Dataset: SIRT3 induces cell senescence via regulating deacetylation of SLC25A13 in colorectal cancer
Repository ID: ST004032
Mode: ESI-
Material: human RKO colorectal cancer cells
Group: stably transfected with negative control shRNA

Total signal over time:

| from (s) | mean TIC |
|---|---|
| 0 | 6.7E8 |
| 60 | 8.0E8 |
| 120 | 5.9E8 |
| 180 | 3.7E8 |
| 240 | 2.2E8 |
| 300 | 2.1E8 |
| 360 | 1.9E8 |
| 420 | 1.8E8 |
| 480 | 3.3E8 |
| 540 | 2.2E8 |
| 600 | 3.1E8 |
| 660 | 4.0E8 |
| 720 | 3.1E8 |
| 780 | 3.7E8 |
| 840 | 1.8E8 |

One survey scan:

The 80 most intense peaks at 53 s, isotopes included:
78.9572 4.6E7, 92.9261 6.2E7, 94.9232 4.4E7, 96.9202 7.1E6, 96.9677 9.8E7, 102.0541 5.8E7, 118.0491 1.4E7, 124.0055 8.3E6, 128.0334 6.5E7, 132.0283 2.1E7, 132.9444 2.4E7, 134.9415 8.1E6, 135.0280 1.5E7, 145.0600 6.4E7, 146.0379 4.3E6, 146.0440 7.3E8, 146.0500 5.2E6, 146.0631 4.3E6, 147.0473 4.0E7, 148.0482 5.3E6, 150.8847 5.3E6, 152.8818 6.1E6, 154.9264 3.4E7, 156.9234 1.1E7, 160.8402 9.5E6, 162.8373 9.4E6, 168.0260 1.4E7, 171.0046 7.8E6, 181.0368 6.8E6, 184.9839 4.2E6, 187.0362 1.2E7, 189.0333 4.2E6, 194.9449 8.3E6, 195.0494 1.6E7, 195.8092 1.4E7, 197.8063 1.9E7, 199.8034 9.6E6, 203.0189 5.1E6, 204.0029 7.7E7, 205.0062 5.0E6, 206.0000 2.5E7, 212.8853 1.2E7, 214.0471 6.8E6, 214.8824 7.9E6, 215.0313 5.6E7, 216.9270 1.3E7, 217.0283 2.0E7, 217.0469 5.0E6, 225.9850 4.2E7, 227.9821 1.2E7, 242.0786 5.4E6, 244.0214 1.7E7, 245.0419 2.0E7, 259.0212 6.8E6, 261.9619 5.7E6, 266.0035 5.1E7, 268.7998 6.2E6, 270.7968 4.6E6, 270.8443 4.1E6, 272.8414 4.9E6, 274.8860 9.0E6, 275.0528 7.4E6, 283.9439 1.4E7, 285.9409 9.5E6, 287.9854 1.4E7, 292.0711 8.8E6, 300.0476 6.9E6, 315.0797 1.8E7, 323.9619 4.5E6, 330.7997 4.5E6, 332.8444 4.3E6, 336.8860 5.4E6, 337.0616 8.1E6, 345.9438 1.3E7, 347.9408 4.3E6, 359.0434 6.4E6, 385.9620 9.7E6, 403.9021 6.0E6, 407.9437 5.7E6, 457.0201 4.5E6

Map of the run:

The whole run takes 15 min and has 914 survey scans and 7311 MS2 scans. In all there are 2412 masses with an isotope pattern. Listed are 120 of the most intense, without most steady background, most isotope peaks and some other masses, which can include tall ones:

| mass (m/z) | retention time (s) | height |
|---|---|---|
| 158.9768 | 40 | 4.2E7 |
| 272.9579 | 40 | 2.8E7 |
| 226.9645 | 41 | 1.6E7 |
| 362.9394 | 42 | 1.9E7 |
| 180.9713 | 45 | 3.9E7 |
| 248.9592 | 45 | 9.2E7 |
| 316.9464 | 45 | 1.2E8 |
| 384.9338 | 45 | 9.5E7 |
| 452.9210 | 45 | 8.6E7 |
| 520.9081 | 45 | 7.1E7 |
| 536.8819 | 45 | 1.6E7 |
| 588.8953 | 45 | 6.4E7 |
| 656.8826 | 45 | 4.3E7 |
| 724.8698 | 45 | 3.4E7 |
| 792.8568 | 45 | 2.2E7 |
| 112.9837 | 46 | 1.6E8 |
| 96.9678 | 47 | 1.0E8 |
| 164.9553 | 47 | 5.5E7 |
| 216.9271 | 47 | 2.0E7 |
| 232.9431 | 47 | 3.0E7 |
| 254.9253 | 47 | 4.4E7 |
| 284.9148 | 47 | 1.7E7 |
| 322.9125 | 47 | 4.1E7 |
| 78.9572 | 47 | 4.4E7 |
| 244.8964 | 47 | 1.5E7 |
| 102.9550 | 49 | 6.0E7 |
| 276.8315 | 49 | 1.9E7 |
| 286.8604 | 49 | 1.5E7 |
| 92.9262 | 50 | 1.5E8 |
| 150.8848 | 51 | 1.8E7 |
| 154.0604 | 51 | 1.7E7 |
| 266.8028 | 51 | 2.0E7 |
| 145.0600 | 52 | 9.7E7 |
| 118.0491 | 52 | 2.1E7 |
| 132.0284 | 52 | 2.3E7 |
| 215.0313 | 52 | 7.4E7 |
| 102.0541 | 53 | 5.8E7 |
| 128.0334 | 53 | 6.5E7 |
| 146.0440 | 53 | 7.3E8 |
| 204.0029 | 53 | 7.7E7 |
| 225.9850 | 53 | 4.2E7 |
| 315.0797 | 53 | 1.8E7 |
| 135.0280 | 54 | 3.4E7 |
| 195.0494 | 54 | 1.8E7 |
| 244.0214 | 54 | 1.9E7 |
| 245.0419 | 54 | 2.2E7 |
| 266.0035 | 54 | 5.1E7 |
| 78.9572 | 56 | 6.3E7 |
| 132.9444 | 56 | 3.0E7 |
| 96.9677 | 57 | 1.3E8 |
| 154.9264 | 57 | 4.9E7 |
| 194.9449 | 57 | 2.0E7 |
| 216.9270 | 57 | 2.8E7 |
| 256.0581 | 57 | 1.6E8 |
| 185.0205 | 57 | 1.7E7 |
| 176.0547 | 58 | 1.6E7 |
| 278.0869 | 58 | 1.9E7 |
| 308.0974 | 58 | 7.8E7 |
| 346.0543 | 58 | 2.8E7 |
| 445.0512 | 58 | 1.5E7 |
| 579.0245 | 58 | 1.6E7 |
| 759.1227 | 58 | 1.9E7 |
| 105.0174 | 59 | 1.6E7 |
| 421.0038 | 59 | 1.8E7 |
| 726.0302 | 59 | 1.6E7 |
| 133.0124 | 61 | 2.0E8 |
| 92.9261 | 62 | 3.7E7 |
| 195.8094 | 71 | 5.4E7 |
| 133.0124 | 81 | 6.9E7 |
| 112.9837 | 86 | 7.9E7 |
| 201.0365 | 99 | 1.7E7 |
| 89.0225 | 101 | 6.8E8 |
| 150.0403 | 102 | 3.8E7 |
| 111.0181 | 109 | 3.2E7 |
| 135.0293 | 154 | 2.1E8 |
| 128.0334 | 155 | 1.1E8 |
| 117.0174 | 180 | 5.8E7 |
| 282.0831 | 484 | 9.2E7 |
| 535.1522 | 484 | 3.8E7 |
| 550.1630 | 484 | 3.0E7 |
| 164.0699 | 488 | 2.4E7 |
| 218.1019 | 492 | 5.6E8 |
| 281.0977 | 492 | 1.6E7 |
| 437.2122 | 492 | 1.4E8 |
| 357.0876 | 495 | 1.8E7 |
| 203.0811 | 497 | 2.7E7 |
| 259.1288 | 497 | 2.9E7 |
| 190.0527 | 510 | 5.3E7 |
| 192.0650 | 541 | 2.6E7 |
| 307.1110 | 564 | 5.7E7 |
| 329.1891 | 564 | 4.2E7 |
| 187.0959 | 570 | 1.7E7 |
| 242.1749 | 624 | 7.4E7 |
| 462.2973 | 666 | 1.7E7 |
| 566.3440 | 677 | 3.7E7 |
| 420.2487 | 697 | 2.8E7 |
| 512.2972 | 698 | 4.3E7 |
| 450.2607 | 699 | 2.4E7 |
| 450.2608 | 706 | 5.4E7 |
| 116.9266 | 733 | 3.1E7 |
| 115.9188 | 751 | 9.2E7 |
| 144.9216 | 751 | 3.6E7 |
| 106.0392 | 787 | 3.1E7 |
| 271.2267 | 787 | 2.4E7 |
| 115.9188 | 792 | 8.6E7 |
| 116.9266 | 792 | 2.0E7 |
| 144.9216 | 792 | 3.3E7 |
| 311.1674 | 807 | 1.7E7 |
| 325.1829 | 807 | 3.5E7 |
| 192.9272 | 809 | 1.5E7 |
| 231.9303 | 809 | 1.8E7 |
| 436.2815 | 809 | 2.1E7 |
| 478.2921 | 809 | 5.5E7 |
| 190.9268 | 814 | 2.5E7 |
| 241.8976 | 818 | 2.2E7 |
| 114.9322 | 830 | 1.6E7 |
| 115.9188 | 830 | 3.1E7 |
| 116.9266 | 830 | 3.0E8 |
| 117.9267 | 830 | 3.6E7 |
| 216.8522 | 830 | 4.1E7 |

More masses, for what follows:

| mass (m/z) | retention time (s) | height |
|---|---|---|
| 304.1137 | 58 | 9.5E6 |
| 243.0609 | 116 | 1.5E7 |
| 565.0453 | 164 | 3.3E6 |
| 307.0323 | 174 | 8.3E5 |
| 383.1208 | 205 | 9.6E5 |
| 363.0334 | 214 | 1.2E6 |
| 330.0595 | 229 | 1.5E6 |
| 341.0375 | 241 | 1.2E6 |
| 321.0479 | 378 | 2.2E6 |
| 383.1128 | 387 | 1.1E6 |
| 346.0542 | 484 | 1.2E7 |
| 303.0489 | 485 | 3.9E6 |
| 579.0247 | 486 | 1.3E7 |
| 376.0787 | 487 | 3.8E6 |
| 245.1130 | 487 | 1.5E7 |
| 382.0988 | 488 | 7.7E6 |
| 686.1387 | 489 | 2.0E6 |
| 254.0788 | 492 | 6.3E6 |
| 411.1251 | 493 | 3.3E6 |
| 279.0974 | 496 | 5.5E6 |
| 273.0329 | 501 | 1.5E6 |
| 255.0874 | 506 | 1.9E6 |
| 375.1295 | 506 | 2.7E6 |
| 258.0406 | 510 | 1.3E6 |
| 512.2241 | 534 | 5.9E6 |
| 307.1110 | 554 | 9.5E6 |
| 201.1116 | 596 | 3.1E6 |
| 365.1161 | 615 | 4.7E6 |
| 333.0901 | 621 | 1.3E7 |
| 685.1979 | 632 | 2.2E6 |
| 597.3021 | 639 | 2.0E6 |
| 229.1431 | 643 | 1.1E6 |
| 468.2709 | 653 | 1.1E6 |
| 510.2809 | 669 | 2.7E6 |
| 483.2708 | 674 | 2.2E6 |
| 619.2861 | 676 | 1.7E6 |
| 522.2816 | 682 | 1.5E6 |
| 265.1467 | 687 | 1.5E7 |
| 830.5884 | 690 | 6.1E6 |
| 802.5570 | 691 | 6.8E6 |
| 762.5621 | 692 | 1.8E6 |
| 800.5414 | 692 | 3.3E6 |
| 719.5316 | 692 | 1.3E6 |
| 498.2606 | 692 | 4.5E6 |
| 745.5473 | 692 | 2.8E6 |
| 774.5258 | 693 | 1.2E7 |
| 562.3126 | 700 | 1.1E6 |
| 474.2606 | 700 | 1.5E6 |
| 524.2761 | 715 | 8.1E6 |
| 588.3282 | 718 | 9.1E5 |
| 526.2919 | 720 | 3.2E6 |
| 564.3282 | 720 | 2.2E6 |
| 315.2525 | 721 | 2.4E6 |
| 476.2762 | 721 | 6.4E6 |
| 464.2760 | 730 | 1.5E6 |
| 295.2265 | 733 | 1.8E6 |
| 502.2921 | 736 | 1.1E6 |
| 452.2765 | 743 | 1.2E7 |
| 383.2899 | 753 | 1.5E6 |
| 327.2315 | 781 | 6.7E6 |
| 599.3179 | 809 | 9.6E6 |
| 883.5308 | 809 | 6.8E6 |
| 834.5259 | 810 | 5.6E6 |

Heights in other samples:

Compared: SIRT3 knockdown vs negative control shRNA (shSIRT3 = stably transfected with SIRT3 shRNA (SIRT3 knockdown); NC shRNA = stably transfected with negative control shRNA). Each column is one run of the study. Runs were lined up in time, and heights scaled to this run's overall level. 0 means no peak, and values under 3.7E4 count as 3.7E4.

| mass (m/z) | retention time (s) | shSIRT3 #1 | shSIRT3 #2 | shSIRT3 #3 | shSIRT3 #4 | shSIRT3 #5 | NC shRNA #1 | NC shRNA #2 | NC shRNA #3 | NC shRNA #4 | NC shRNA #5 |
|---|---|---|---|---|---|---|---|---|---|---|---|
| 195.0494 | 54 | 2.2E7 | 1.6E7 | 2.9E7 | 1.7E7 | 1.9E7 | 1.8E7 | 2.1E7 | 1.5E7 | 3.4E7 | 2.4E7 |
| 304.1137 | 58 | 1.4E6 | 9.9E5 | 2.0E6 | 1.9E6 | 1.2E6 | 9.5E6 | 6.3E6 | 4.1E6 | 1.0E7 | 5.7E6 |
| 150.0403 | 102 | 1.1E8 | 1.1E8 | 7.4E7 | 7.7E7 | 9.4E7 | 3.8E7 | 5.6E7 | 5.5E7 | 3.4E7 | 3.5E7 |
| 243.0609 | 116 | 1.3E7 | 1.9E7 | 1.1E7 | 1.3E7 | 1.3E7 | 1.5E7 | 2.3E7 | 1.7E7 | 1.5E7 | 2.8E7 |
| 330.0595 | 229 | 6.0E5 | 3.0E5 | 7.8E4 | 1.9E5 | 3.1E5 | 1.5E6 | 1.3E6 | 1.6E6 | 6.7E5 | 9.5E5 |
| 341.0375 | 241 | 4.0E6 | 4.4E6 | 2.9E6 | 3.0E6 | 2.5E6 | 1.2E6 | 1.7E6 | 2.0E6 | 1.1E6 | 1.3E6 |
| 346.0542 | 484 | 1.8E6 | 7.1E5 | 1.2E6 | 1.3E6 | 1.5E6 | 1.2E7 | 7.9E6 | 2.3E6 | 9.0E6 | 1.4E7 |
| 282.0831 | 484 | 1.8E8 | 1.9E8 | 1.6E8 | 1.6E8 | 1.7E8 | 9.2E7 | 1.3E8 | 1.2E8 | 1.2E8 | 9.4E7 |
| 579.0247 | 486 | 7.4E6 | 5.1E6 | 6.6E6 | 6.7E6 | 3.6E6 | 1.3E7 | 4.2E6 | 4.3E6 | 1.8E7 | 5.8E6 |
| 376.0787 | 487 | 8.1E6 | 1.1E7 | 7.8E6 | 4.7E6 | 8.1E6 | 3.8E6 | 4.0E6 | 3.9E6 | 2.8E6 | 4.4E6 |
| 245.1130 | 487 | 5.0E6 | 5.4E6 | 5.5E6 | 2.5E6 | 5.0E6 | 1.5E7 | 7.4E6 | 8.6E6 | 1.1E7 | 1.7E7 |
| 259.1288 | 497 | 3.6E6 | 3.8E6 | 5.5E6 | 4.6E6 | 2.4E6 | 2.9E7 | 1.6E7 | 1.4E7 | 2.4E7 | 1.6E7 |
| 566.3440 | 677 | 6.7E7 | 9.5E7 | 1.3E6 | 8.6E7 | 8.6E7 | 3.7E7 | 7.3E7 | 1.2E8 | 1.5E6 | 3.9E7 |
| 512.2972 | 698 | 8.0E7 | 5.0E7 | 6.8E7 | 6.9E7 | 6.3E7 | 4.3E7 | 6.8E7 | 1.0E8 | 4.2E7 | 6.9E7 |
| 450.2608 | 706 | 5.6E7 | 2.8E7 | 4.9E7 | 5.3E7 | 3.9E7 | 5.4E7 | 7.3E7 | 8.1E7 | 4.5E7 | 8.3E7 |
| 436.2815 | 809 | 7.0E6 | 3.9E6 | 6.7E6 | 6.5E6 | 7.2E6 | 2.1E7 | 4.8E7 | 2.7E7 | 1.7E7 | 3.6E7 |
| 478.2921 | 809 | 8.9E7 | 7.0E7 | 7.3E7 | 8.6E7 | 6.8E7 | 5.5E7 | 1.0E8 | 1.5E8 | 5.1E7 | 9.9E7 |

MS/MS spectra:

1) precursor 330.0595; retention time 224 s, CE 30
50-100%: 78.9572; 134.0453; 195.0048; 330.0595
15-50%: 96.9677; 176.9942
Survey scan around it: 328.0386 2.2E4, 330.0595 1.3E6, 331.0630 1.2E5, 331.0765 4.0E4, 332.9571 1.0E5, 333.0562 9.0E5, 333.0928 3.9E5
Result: Level 2: Deoxyadenosine monophosphate | C10H14N5O6P | [M-H]- | Nc1ncnc2c1ncn2C1CC(O)C(COP(=O)(O)O)O1. Belongs to Nucleosides, nucleotides, and analogues > Purine nucleotides.
Peak formulas, by exact mass: m/z 176.9942 C5H6O5P-; m/z 195.0048 C5H8O6P- (*C1CC(O)C(COP(=O)(O)O)O1); m/z 330.0595 C10H13N5O6P- (precursor)

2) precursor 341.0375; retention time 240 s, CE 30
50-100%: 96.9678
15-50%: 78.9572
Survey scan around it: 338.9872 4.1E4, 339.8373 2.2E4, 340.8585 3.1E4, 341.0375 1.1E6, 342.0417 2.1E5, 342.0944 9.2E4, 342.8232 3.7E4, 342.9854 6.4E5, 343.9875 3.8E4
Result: Likely formula C9H15N2O10P ([M-H]-, ion C9H14N2O10P-). Much of the strong signal is not assigned to this ion.

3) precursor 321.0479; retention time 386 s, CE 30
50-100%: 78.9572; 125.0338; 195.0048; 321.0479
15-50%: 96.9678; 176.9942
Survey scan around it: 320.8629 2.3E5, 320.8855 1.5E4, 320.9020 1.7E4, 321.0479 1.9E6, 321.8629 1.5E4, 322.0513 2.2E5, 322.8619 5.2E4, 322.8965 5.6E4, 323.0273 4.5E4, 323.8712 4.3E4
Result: Level 2: Thymidine 5'-monophosphate | C10H15N2O8P | [M-H]- | Cc1cn(C2CC(O)C(COP(=O)(O)O)O2)c(=O)[nH]c1=O.
Peak formulas, by exact mass: m/z 176.9942 C5H6O5P-; m/z 195.0048 C5H8O6P- (*C1CC(O)C(COP(=O)(O)O)O1); m/z 321.0479 C10H14N2O8P- (precursor)

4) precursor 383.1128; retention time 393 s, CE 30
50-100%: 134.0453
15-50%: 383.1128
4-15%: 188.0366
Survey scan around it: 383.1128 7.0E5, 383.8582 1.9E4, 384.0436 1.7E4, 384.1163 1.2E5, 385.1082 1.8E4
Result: C14H20N6O5S, seen as [M-H]-. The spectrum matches S-adenosylhomocysteine, Nc1ncnc2c1ncn2C1OC(CSCCC(N)C(=O)O)C(O)C1O (MSI level 2).
Peak formulas, by exact mass: m/z 134.0453 C4H8NO4-; m/z 383.1128 C14H19N6O5S- (precursor)

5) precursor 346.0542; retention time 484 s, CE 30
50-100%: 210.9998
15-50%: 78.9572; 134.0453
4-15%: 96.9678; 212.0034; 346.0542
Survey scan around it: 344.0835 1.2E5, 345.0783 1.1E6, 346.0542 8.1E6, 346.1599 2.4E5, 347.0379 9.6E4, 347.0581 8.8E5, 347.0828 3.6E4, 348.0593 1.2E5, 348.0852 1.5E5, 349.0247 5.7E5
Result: [M-H]- of C10H14N5O7P: 3'-AMP, Nc1ncnc2c1ncn2C1OC(CO)C(OP(=O)(O)O)C1O, or an isomer much like it. (p = 0.94).
Peak formulas, by exact mass: m/z 134.0453 C4H8NO4-; m/z 210.9998 C5H8O7P-; m/z 346.0542 C10H13N5O7P- (precursor)

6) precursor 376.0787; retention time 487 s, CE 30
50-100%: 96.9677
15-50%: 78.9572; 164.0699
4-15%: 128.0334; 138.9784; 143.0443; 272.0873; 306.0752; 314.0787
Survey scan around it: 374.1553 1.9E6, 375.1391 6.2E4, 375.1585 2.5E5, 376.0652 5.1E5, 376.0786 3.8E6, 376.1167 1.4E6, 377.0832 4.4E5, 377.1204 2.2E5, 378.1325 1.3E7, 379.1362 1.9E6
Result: Likely formula C14H20NO9P ([M-H]-, ion C14H19NO9P-). Much of the strong signal is not assigned to this ion.

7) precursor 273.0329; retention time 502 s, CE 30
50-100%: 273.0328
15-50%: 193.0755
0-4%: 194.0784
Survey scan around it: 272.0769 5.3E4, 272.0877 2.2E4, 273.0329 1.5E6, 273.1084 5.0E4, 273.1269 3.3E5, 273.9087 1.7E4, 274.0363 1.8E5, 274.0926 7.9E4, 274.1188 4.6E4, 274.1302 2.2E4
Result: C13H10N2O3S, seen as [M-H]-; assigned to Ensulizole, O=S(=O)(O)c1ccc2nc(-c3ccccc3)[nH]c2c1. (p = 0.91). Likely class: Benzimidazoles.
Structure candidates for C13H10N2O3S [M-H]-, most likely first: Ensulizole, O=S(=O)(O)c1ccc2nc(-c3ccccc3)[nH]c2c1: 91%; not listed: 9%
Peak formulas, by exact mass: m/z 193.0755 C13H9N2- (*c1ccc2nc(-c3ccccc3)[nH]c2c1); m/z 273.0328 C13H9N2O3S- (precursor)

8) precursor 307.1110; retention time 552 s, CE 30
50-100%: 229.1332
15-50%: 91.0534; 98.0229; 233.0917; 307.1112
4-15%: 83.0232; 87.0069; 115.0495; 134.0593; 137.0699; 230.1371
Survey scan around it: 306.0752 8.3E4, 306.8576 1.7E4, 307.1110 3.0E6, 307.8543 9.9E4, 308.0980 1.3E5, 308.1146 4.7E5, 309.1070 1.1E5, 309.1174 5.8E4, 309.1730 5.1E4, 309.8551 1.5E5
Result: [M-H]- of C15H20N2O3S; best candidate, uncertain: benzylpenilloic acid, CC1(C)SC(CNC(=O)Cc2ccccc2)NC1C(=O)O. (p = 0.69). Likely class: Carboxylic acids and derivatives. This scan alone may not settle the call.
Structure candidates for C15H20N2O3S [M-H]-, most likely first: benzylpenilloic acid, CC1(C)SC(CNC(=O)Cc2ccccc2)NC1C(=O)O: 69%; not listed: 31%
Peak formulas, by exact mass: m/z 134.0593 C8H8NO-; m/z 229.1332 C14H17N2O- loss of CH2O2S; m/z 233.0917 C12H13N2O3- loss of C3H6S; m/z 307.1112 C15H19N2O3S- (precursor)

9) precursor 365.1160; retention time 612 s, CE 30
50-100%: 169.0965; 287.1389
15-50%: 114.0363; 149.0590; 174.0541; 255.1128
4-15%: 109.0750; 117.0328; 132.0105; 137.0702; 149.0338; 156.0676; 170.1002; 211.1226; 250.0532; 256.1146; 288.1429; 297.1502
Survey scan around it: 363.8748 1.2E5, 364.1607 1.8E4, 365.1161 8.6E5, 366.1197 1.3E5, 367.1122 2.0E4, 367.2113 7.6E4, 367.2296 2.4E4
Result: [M-H]- of C17H22N2O5S; best candidate, uncertain: COC(=O)C(NC(=O)Cc1ccccc1)C1NC(C(=O)O)C(C)(C)S1. (p = 0.52). Likely class: Carboxylic acids and derivatives.
Structure candidates for C17H22N2O5S [M-H]-, most likely first: COC(=O)C(NC(=O)Cc1ccccc1)C1NC(C(=O)O)C(C)(C)S1: 52%; COC(=O)C(=CNC(C(=O)O)C(C)(C)S)NC(=O)Cc1ccccc1: 6%; not listed: 42%
Peak formulas, by exact mass: m/z 137.0702 C7H9N2O-; m/z 149.0338 C7H5N2O2-; m/z 149.0590 C9H9O2-; m/z 169.0965 C8H13N2O2-; m/z 174.0541 C10H8NO2-; m/z 211.1226 C14H15N2-; m/z 250.0532 C12H12NO3S-; m/z 255.1128 C15H15N2O2-; m/z 287.1389 C16H19N2O3- loss of CH2O2S

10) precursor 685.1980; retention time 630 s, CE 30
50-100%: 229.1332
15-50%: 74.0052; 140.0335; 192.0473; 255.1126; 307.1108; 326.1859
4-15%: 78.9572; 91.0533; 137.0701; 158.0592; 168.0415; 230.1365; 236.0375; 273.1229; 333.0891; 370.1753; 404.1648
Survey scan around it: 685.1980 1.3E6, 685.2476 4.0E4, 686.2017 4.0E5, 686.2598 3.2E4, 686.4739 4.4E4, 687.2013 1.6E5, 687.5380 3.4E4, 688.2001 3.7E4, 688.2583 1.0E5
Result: [M-H]- of C32H38N4O9S2; a weak lead is CC1(C)SC(C(NC(=O)Cc2ccccc2)C(=O)N2C(C(NC(=O)Cc3ccccc3)C(=O)O)SC(C)(C)C2C(=O)O)NC1C(=O)O or something close to it. (p = 0.51).
Structure candidates for C32H38N4O9S2 [M-H]-, most likely first: CC1(C)SC(C(NC(=O)Cc2ccccc2)C(=O)N2C(C(NC(=O)Cc3ccccc3)C(=O)O)SC(C)(C)C2C(=O)O)NC1C(=O)O: 30%; CC1(C)SC(C(NC(=O)Cc2ccccc2)C(=O)O)NC1C(=O)N1C(C(NC(=O)Cc2ccccc2)C(=O)O)SC(C)(C)C1C(=O)O: 28%; not listed: 42%
Peak formulas, by exact mass: m/z 140.0335 C6H6NO3-; m/z 192.0473 C10H10NOS-; m/z 229.1332 C14H17N2O-; m/z 236.0375 C11H10NO3S-; m/z 255.1126 C15H15N2O2-; m/z 326.1859 C19H24N3O2-; m/z 370.1753 C20H24N3O4-

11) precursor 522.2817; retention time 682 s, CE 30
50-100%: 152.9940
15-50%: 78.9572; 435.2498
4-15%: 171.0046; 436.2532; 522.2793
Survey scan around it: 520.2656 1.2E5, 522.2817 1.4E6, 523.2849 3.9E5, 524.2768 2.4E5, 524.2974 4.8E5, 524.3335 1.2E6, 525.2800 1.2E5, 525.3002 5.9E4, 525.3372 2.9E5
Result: [M-H]- of LPS 18:1, C24H46NO9P; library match, given at the level the spectrum supports. Class: lysophosphatidylserine.
Peak formulas, by exact mass: m/z 152.9940 C3H6O5P-; m/z 171.0046 C3H8O6P-; m/z 435.2498 C21H40O7P- loss of C3H5NO2; m/z 522.2793 C24H45NO9P- (precursor)

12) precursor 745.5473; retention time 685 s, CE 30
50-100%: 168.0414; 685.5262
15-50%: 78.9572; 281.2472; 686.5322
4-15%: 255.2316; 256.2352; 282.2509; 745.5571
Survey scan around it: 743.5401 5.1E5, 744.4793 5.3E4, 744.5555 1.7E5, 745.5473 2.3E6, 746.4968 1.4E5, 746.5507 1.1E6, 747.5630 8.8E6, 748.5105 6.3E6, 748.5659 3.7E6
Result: SM 34:2;O2, C39H77N2O6P, [M+HCOO]-; sphingomyelin by its class-specific fragments. Only the total of carbons and double bonds is known.
Peak formulas, by exact mass: m/z 168.0414 C4H11NO4P-; m/z 255.2316 C16H31O2-; m/z 281.2472 C18H33O2-; m/z 685.5262 C38H74N2O6P- loss of C2H4O2

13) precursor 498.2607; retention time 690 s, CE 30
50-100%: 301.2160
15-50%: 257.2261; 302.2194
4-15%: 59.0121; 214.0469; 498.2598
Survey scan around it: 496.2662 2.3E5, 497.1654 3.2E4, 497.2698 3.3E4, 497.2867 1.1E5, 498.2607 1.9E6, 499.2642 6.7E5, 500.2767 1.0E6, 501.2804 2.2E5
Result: Lipid: LPE 20:5 (C25H42NO7P, [M-H]-).
Peak formulas, by exact mass: m/z 214.0469 C5H13NO6P-; m/z 257.2261 C19H29-; m/z 301.2160 C20H29O2-; m/z 498.2598 C25H41NO7P- (precursor)

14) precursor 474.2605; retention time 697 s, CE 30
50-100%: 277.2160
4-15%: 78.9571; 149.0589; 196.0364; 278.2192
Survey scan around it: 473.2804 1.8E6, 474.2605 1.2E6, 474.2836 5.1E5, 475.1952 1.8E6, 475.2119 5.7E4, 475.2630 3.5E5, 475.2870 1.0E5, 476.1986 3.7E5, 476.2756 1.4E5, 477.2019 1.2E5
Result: LPE 18:3, C23H42NO7P, [M-H]-; lysophosphatidylethanolamine by its class-specific fragments.
Peak formulas, by exact mass: m/z 149.0589 C9H9O2-; m/z 196.0364 C5H11NO5P-; m/z 277.2160 C18H29O2-

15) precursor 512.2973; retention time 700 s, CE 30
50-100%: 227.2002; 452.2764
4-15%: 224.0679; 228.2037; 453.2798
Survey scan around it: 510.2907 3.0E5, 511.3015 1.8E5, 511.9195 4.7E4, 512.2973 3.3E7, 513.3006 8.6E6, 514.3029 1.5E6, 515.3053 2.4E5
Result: LPC 14:0, C22H46NO7P, [M+HCOO]-; lysophosphatidylcholine by its class-specific fragments.
Peak formulas, by exact mass: m/z 224.0679 C7H15NO5P-; m/z 227.2002 C14H27O2-; m/z 452.2764 C21H43NO7P- loss of C2H4O2

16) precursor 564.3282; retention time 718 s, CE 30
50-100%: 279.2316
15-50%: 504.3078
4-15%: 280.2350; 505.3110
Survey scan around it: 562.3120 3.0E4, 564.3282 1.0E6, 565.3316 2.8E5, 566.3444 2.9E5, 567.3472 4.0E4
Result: Level 3: LPC 18:2 | C26H50NO7P | [M+HCOO]-.
Peak formulas, by exact mass: m/z 279.2316 C18H31O2-; m/z 504.3078 C25H47NO7P- loss of C2H4O2

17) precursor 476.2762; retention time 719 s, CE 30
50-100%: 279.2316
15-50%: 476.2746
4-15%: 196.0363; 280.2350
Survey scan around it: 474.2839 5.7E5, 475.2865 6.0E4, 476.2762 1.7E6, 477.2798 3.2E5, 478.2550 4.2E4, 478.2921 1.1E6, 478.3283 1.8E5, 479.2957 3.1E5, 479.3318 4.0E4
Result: [M-H]- of LPE 18:2, C23H44NO7P (rule-based lipid annotation).
Peak formulas, by exact mass: m/z 196.0363 C5H11NO5P-; m/z 279.2316 C18H31O2-; m/z 476.2746 C23H43NO7P- (precursor)

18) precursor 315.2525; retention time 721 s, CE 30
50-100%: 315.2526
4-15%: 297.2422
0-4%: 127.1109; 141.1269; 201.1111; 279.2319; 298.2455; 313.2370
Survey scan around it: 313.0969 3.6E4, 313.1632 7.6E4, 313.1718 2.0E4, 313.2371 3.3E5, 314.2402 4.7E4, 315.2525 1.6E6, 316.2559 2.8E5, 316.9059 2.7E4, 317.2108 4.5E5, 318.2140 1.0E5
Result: Level 3: C18H36O4 | [M-H]- | 9,10-Dihydroxystearic acid or isomer | CCCCCCCCC(O)C(O)CCCCCCCC(=O)O Branching and double-bond position are not determined by this spectrum. (Lipids and lipid-like molecules > Fatty Acyls).
Peak formulas, by exact mass: m/z 141.1269 C9H17O-; m/z 201.1111 C10H17O4-; m/z 279.2319 C18H31O2- loss of 2 H2O; m/z 297.2422 C18H33O3- loss of H2O; m/z 315.2526 C18H35O4- (precursor)

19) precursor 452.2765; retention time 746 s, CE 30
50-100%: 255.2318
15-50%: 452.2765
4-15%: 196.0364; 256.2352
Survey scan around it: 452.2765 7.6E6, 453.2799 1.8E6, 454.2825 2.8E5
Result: Level 3: LPE 16:0 | C21H44NO7P | [M-H]-.
Peak formulas, by exact mass: m/z 196.0364 C5H11NO5P-; m/z 255.2318 C16H31O2-; m/z 452.2765 C21H43NO7P- (precursor)

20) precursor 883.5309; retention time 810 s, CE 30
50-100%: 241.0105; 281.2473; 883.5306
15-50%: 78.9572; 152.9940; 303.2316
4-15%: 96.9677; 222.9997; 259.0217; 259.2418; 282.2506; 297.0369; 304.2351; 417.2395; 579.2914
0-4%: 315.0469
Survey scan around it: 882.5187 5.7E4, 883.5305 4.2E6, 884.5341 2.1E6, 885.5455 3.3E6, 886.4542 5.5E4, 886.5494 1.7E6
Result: PI 18:1_20:4, C47H81O13P, [M-H]-; phosphatidylinositol by its class-specific fragments.
Peak formulas, by exact mass: m/z 152.9940 C3H6O5P-; m/z 222.9997 C6H8O7P-; m/z 241.0105 C6H10O8P-; m/z 259.0217 C6H12O9P-; m/z 259.2418 C19H31-; m/z 281.2473 C18H33O2-; m/z 297.0369 C9H14O9P-; m/z 303.2316 C20H31O2-; m/z 315.0469 C9H16O10P-; m/z 579.2914 C27H48O11P-; m/z 883.5306 C47H80O13P- (precursor)

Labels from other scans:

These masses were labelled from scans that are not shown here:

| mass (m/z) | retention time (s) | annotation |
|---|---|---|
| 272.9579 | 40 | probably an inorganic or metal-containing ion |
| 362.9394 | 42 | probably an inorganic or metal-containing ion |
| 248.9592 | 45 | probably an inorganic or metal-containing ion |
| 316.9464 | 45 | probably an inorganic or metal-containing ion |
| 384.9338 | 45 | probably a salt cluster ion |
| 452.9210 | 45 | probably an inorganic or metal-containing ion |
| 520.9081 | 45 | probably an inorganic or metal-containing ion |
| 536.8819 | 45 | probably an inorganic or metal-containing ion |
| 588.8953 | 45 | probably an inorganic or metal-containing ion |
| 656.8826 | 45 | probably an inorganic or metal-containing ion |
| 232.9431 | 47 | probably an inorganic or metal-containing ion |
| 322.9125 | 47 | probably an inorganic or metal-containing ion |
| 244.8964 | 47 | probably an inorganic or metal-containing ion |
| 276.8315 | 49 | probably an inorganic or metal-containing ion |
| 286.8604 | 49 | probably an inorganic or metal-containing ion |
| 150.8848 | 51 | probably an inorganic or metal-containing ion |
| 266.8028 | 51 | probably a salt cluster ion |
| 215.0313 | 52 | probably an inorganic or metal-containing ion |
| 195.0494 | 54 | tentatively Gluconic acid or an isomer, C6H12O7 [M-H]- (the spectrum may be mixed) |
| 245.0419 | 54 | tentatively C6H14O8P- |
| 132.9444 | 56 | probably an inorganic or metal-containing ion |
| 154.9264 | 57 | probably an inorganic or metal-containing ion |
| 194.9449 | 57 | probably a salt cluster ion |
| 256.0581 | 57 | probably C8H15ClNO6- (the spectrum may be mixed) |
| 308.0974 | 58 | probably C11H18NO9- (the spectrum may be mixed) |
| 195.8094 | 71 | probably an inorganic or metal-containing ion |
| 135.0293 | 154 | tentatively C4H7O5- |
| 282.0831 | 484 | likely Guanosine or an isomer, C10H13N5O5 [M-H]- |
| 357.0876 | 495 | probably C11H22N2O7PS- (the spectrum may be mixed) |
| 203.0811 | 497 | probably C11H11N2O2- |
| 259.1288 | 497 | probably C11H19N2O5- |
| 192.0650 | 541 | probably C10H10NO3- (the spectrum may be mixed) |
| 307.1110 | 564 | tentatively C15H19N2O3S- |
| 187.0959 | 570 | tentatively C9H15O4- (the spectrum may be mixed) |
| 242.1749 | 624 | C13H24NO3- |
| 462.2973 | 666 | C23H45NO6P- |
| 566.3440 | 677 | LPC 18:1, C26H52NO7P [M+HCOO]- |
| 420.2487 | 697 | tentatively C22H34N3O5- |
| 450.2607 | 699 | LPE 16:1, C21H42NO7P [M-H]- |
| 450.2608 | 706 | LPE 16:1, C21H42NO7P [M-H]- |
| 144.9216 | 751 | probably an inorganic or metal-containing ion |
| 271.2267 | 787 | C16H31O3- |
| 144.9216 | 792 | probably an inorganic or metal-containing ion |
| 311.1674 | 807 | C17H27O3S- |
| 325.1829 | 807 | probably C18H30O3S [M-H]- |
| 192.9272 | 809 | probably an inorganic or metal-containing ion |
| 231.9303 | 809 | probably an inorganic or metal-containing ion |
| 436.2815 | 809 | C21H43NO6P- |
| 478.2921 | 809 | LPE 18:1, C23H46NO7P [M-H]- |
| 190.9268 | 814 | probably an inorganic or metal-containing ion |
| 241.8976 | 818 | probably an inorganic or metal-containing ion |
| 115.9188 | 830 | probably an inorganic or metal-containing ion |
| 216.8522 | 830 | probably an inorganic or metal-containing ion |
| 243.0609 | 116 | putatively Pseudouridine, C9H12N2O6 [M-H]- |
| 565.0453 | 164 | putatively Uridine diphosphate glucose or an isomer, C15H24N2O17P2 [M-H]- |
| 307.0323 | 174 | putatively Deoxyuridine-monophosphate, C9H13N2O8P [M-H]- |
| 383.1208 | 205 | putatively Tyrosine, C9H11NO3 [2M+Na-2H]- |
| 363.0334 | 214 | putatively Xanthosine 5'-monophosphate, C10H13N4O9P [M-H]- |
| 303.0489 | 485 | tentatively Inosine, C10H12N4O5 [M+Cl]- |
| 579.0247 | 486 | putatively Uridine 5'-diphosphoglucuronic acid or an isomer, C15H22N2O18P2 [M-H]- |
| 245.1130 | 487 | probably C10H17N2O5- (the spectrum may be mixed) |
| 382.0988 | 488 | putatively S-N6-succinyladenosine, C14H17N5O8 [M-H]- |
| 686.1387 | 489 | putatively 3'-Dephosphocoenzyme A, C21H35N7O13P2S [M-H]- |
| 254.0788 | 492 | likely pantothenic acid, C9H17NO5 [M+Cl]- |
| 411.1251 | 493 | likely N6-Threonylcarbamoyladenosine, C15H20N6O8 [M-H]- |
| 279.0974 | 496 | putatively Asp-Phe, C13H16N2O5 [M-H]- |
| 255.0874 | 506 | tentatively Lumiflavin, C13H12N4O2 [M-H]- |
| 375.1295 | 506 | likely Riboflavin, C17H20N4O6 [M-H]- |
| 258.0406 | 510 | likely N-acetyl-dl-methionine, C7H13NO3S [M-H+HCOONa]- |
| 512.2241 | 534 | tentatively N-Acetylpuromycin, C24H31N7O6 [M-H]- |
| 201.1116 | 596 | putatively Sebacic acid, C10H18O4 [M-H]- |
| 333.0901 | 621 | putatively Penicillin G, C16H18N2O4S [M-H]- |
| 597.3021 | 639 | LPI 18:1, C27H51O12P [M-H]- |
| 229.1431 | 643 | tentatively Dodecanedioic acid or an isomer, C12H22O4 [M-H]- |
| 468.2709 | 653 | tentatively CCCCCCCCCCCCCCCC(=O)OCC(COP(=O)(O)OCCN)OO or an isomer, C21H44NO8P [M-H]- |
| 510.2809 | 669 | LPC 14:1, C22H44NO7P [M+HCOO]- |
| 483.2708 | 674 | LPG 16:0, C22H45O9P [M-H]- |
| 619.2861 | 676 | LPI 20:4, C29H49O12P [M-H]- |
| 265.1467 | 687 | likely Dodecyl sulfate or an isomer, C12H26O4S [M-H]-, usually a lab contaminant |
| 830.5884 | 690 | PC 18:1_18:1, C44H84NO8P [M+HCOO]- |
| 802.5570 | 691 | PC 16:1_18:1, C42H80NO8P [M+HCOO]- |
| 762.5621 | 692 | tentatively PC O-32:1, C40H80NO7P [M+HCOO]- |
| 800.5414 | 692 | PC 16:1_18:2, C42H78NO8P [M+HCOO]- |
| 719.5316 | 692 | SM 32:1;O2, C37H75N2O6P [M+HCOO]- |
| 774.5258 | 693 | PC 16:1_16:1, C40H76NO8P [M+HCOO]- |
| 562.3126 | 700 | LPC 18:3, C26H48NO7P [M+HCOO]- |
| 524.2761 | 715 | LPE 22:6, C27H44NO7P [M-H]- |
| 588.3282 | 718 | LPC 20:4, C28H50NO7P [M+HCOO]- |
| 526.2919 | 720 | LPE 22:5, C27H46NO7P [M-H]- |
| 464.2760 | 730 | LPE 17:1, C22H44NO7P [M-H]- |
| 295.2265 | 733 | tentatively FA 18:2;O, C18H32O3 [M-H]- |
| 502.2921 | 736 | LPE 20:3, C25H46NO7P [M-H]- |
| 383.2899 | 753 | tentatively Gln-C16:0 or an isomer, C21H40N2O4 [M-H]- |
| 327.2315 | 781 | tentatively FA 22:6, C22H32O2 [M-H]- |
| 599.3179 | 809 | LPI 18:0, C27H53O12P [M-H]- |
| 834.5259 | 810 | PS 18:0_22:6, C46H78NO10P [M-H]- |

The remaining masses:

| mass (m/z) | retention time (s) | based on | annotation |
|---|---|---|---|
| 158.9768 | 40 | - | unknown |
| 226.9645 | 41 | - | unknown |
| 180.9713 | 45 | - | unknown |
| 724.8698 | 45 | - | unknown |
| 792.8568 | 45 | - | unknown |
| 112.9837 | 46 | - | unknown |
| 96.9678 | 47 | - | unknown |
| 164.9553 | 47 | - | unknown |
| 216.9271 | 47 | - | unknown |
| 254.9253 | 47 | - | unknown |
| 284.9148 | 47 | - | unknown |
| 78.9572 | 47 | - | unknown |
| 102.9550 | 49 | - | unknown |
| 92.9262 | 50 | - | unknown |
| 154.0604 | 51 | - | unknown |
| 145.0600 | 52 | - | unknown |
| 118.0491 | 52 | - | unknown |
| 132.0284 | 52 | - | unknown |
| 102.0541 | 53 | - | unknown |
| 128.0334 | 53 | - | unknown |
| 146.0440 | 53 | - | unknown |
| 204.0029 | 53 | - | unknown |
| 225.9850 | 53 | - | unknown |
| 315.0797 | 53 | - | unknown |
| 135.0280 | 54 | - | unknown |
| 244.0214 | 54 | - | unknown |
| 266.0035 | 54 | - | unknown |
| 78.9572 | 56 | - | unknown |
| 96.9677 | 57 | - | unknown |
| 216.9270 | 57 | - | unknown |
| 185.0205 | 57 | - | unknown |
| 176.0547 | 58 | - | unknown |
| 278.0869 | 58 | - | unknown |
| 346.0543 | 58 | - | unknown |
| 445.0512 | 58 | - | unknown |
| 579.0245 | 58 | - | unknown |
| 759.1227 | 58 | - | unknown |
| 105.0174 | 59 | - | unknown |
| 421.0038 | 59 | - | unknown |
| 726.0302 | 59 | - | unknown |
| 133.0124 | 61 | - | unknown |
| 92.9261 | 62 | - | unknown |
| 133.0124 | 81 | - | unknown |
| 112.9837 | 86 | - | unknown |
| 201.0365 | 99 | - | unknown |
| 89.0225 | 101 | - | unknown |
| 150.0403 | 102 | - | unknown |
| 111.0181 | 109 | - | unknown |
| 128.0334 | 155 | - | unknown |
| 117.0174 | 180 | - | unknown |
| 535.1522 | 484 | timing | probably [2M-H]- of the molecule that gives 303.0489 (tentatively Inosine) |
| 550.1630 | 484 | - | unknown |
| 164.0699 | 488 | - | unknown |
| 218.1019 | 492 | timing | probably [M-H]- of the molecule that gives 254.0788 (likely pantothenic acid) |
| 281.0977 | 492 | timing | probably [M+NO3]- of the molecule that gives 254.0788 (likely pantothenic acid) |
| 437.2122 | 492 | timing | probably [2M-H]- of the molecule that gives 254.0788 (likely pantothenic acid) |
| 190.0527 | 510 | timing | probably [M-H]- of the molecule that gives 258.0406 (likely N-acetyl-dl-methionine) |
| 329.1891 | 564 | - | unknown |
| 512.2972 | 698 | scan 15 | LPC 14:0, C22H46NO7P [M+HCOO]- |
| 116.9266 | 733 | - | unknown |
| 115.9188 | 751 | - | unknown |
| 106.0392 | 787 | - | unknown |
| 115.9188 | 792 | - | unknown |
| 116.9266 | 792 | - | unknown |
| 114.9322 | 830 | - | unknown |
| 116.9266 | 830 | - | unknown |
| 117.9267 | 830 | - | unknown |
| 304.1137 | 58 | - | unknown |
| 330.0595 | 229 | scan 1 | putatively Deoxyadenosine monophosphate, C10H14N5O6P [M-H]- |
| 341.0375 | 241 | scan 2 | probably C9H15N2O10P [M-H]- (the spectrum may be mixed) |
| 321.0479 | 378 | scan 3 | putatively Thymidine 5'-monophosphate, C10H15N2O8P [M-H]- |
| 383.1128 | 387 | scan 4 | putatively S-adenosylhomocysteine, C14H20N6O5S [M-H]- |
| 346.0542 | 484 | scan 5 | 3'-AMP or an isomer, C10H14N5O7P [M-H]- |
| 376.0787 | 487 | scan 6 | probably C14H20NO9P [M-H]- (the spectrum may be mixed) |
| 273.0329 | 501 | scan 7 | Ensulizole, C13H10N2O3S [M-H]-, usually a lab contaminant |
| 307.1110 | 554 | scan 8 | tentatively benzylpenilloic acid, C15H20N2O3S [M-H]- |
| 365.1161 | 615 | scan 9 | tentatively COC(=O)C(NC(=O)Cc1ccccc1)C1NC(C(=O)O)C(C)(C)S1, C17H22N2O5S [M-H]- |
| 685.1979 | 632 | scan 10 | tentatively CC1(C)SC(C(NC(=O)Cc2ccccc2)C(=O)N2C(C(NC(=O)Cc3ccccc3)C(=O)O)SC(C)(C)C2C(=O)O)NC1C(=O)O or an isomer, C32H38N4O9S2 [M-H]- |
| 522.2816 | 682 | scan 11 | putatively LPS 18:1, C24H46NO9P [M-H]- |
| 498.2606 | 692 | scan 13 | LPE 20:5, C25H42NO7P [M-H]- |
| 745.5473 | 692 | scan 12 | SM 34:2;O2, C39H77N2O6P [M+HCOO]- |
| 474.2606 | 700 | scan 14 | LPE 18:3, C23H42NO7P [M-H]- |
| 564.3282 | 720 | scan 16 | LPC 18:2, C26H50NO7P [M+HCOO]- |
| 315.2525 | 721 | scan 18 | tentatively 9,10-Dihydroxystearic acid or an isomer, C18H36O4 [M-H]- |
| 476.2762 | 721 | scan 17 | LPE 18:2, C23H44NO7P [M-H]- |
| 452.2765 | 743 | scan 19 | LPE 16:0, C21H44NO7P [M-H]- |
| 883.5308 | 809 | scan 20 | PI 18:1_20:4, C47H81O13P [M-H]- |

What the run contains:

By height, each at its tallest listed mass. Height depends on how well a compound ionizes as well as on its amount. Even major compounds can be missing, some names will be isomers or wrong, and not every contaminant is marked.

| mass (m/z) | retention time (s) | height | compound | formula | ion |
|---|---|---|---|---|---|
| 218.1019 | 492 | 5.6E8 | likely pantothenic acid | C9H17NO5 | probably [M-H]- |
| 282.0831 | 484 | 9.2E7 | likely Guanosine or an isomer | C10H13N5O5 | [M-H]- |
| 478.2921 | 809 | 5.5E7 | LPE 18:1 | C23H46NO7P | [M-H]- |
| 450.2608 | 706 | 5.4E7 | LPE 16:1 | C21H42NO7P | [M-H]- |
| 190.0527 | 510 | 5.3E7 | likely N-acetyl-dl-methionine | C7H13NO3S | probably [M-H]- |
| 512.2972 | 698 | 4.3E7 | LPC 14:0 | C22H46NO7P | [M+HCOO]- |
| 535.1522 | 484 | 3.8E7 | tentatively Inosine | C10H12N4O5 | probably [2M-H]- |
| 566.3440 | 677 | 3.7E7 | LPC 18:1 | C26H52NO7P | [M+HCOO]- |
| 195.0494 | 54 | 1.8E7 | tentatively Gluconic acid or an isomer (the spectrum may be mixed) | C6H12O7 | [M-H]- |
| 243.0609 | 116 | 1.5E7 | putatively Pseudouridine | C9H12N2O6 | [M-H]- |
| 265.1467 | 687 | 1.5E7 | likely Dodecyl sulfate or an isomer, usually a lab contaminant | C12H26O4S | [M-H]- |
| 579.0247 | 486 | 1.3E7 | putatively Uridine 5'-diphosphoglucuronic acid or an isomer | C15H22N2O18P2 | [M-H]- |
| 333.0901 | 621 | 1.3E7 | putatively Penicillin G | C16H18N2O4S | [M-H]- |
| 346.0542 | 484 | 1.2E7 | 3'-AMP or an isomer | C10H14N5O7P | [M-H]- |
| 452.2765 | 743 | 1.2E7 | LPE 16:0 | C21H44NO7P | [M-H]- |
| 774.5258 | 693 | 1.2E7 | PC 16:1_16:1 | C40H76NO8P | [M+HCOO]- |
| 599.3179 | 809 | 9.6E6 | LPI 18:0 | C27H53O12P | [M-H]- |
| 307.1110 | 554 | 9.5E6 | tentatively benzylpenilloic acid | C15H20N2O3S | [M-H]- |
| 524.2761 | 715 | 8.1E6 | LPE 22:6 | C27H44NO7P | [M-H]- |
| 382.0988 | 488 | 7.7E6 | putatively S-N6-succinyladenosine | C14H17N5O8 | [M-H]- |
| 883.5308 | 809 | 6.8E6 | PI 18:1_20:4 | C47H81O13P | [M-H]- |
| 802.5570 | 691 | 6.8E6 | PC 16:1_18:1 | C42H80NO8P | [M+HCOO]- |
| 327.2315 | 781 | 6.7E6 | tentatively FA 22:6 | C22H32O2 | [M-H]- |
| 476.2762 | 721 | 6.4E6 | LPE 18:2 | C23H44NO7P | [M-H]- |
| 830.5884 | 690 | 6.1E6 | PC 18:1_18:1 | C44H84NO8P | [M+HCOO]- |
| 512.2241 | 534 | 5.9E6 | tentatively N-Acetylpuromycin | C24H31N7O6 | [M-H]- |
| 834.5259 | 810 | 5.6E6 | PS 18:0_22:6 | C46H78NO10P | [M-H]- |
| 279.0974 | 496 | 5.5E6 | putatively Asp-Phe | C13H16N2O5 | [M-H]- |
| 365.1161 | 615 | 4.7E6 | tentatively COC(=O)C(NC(=O)Cc1ccccc1)C1NC(C(=O)O)C(C)(C)S1 | C17H22N2O5S | [M-H]- |
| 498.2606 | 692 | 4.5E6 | LPE 20:5 | C25H42NO7P | [M-H]- |
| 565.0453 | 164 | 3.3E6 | putatively Uridine diphosphate glucose or an isomer | C15H24N2O17P2 | [M-H]- |
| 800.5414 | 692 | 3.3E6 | PC 16:1_18:2 | C42H78NO8P | [M+HCOO]- |
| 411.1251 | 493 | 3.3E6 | likely N6-Threonylcarbamoyladenosine | C15H20N6O8 | [M-H]- |
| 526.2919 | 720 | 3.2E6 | LPE 22:5 | C27H46NO7P | [M-H]- |
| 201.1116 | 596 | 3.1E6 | putatively Sebacic acid | C10H18O4 | [M-H]- |
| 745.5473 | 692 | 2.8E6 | SM 34:2;O2 | C39H77N2O6P | [M+HCOO]- |
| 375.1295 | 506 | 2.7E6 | likely Riboflavin | C17H20N4O6 | [M-H]- |
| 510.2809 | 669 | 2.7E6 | LPC 14:1 | C22H44NO7P | [M+HCOO]- |
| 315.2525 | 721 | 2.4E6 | tentatively 9,10-Dihydroxystearic acid or an isomer | C18H36O4 | [M-H]- |
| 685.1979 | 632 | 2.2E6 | tentatively CC1(C)SC(C(NC(=O)Cc2ccccc2)C(=O)N2C(C(NC(=O)Cc3ccccc3)C(=O)O)SC(C)(C)C2C(=O)O)NC1C(=O)O or an isomer | C32H38N4O9S2 | [M-H]- |
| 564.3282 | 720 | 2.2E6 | LPC 18:2 | C26H50NO7P | [M+HCOO]- |
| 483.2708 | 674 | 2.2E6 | LPG 16:0 | C22H45O9P | [M-H]- |
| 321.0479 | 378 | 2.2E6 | putatively Thymidine 5'-monophosphate | C10H15N2O8P | [M-H]- |
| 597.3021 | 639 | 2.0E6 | LPI 18:1 | C27H51O12P | [M-H]- |
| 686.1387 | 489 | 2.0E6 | putatively 3'-Dephosphocoenzyme A | C21H35N7O13P2S | [M-H]- |
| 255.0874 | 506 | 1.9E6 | tentatively Lumiflavin | C13H12N4O2 | [M-H]- |
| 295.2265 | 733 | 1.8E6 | tentatively FA 18:2;O | C18H32O3 | [M-H]- |
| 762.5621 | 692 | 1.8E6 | tentatively PC O-32:1 | C40H80NO7P | [M+HCOO]- |
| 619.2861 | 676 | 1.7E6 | LPI 20:4 | C29H49O12P | [M-H]- |
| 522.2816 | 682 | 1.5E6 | putatively LPS 18:1 | C24H46NO9P | [M-H]- |
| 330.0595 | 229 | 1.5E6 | putatively Deoxyadenosine monophosphate | C10H14N5O6P | [M-H]- |
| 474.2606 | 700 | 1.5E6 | LPE 18:3 | C23H42NO7P | [M-H]- |
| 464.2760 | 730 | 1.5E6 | LPE 17:1 | C22H44NO7P | [M-H]- |
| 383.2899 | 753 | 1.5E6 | tentatively Gln-C16:0 or an isomer | C21H40N2O4 | [M-H]- |
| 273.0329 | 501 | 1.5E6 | Ensulizole, usually a lab contaminant | C13H10N2O3S | [M-H]- |
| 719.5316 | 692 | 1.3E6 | SM 32:1;O2 | C37H75N2O6P | [M+HCOO]- |
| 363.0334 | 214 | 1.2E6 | putatively Xanthosine 5'-monophosphate | C10H13N4O9P | [M-H]- |
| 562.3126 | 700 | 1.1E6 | LPC 18:3 | C26H48NO7P | [M+HCOO]- |
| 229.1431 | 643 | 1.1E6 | tentatively Dodecanedioic acid or an isomer | C12H22O4 | [M-H]- |
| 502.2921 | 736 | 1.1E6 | LPE 20:3 | C25H46NO7P | [M-H]- |
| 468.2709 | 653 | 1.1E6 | tentatively CCCCCCCCCCCCCCCC(=O)OCC(COP(=O)(O)OCCN)OO or an isomer | C21H44NO8P | [M-H]- |
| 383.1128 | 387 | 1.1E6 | putatively S-adenosylhomocysteine | C14H20N6O5S | [M-H]- |
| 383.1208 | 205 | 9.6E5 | putatively Tyrosine | C9H11NO3 | [2M+Na-2H]- |
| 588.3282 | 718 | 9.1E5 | LPC 20:4 | C28H50NO7P | [M+HCOO]- |
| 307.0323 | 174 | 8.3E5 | putatively Deoxyuridine-monophosphate | C9H13N2O8P | [M-H]- |

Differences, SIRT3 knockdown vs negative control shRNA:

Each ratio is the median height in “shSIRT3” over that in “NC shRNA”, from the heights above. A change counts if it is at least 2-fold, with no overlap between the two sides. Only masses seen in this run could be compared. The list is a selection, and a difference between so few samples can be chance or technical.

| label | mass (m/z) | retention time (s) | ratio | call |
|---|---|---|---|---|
| unknown | 150.0403 | 102 | 2.5 | up in shSIRT3 |
| probably C9H15N2O10P [M-H]- (the spectrum may be mixed) | 341.0375 | 241 | 2.3 | up in shSIRT3 |
| LPC 18:1, C26H52NO7P [M+HCOO]- | 566.3440 | 677 | 2.2 | no clear difference |
| probably C14H20NO9P [M-H]- (the spectrum may be mixed) | 376.0787 | 487 | 2.1 | up in shSIRT3 |
| likely Guanosine or an isomer, C10H13N5O5 [M-H]- | 282.0831 | 484 | 1.4 | no clear difference |
| putatively Uridine 5'-diphosphoglucuronic acid or an isomer, C15H22N2O18P2 [M-H]- | 579.0247 | 486 | 1.1 | no clear difference |
| LPC 14:0, C22H46NO7P [M+HCOO]- | 512.2972 | 698 | 1 | no clear difference |
| tentatively Gluconic acid or an isomer, C6H12O7 [M-H]- (the spectrum may be mixed) | 195.0494 | 54 | 0.9 | no clear difference |
| putatively Pseudouridine, C9H12N2O6 [M-H]- | 243.0609 | 116 | 0.76 | no clear difference |
| LPE 18:1, C23H46NO7P [M-H]- | 478.2921 | 809 | 0.74 | no clear difference |
| LPE 16:1, C21H42NO7P [M-H]- | 450.2608 | 706 | 0.671 | no clear difference |
| probably C10H17N2O5- (the spectrum may be mixed) | 245.1130 | 487 | 0.45 | down in shSIRT3 |
| C21H43NO6P- | 436.2815 | 809 | 0.248 | down in shSIRT3 |
| probably C11H19N2O5- | 259.1288 | 497 | 0.24 | down in shSIRT3 |
| putatively Deoxyadenosine monophosphate, C10H14N5O6P [M-H]- | 330.0595 | 229 | 0.23 | down in shSIRT3 |
| unknown | 304.1137 | 58 | 0.22 | down in shSIRT3 |
| 3'-AMP or an isomer, C10H14N5O7P [M-H]- | 346.0542 | 484 | 0.14 | down in shSIRT3 |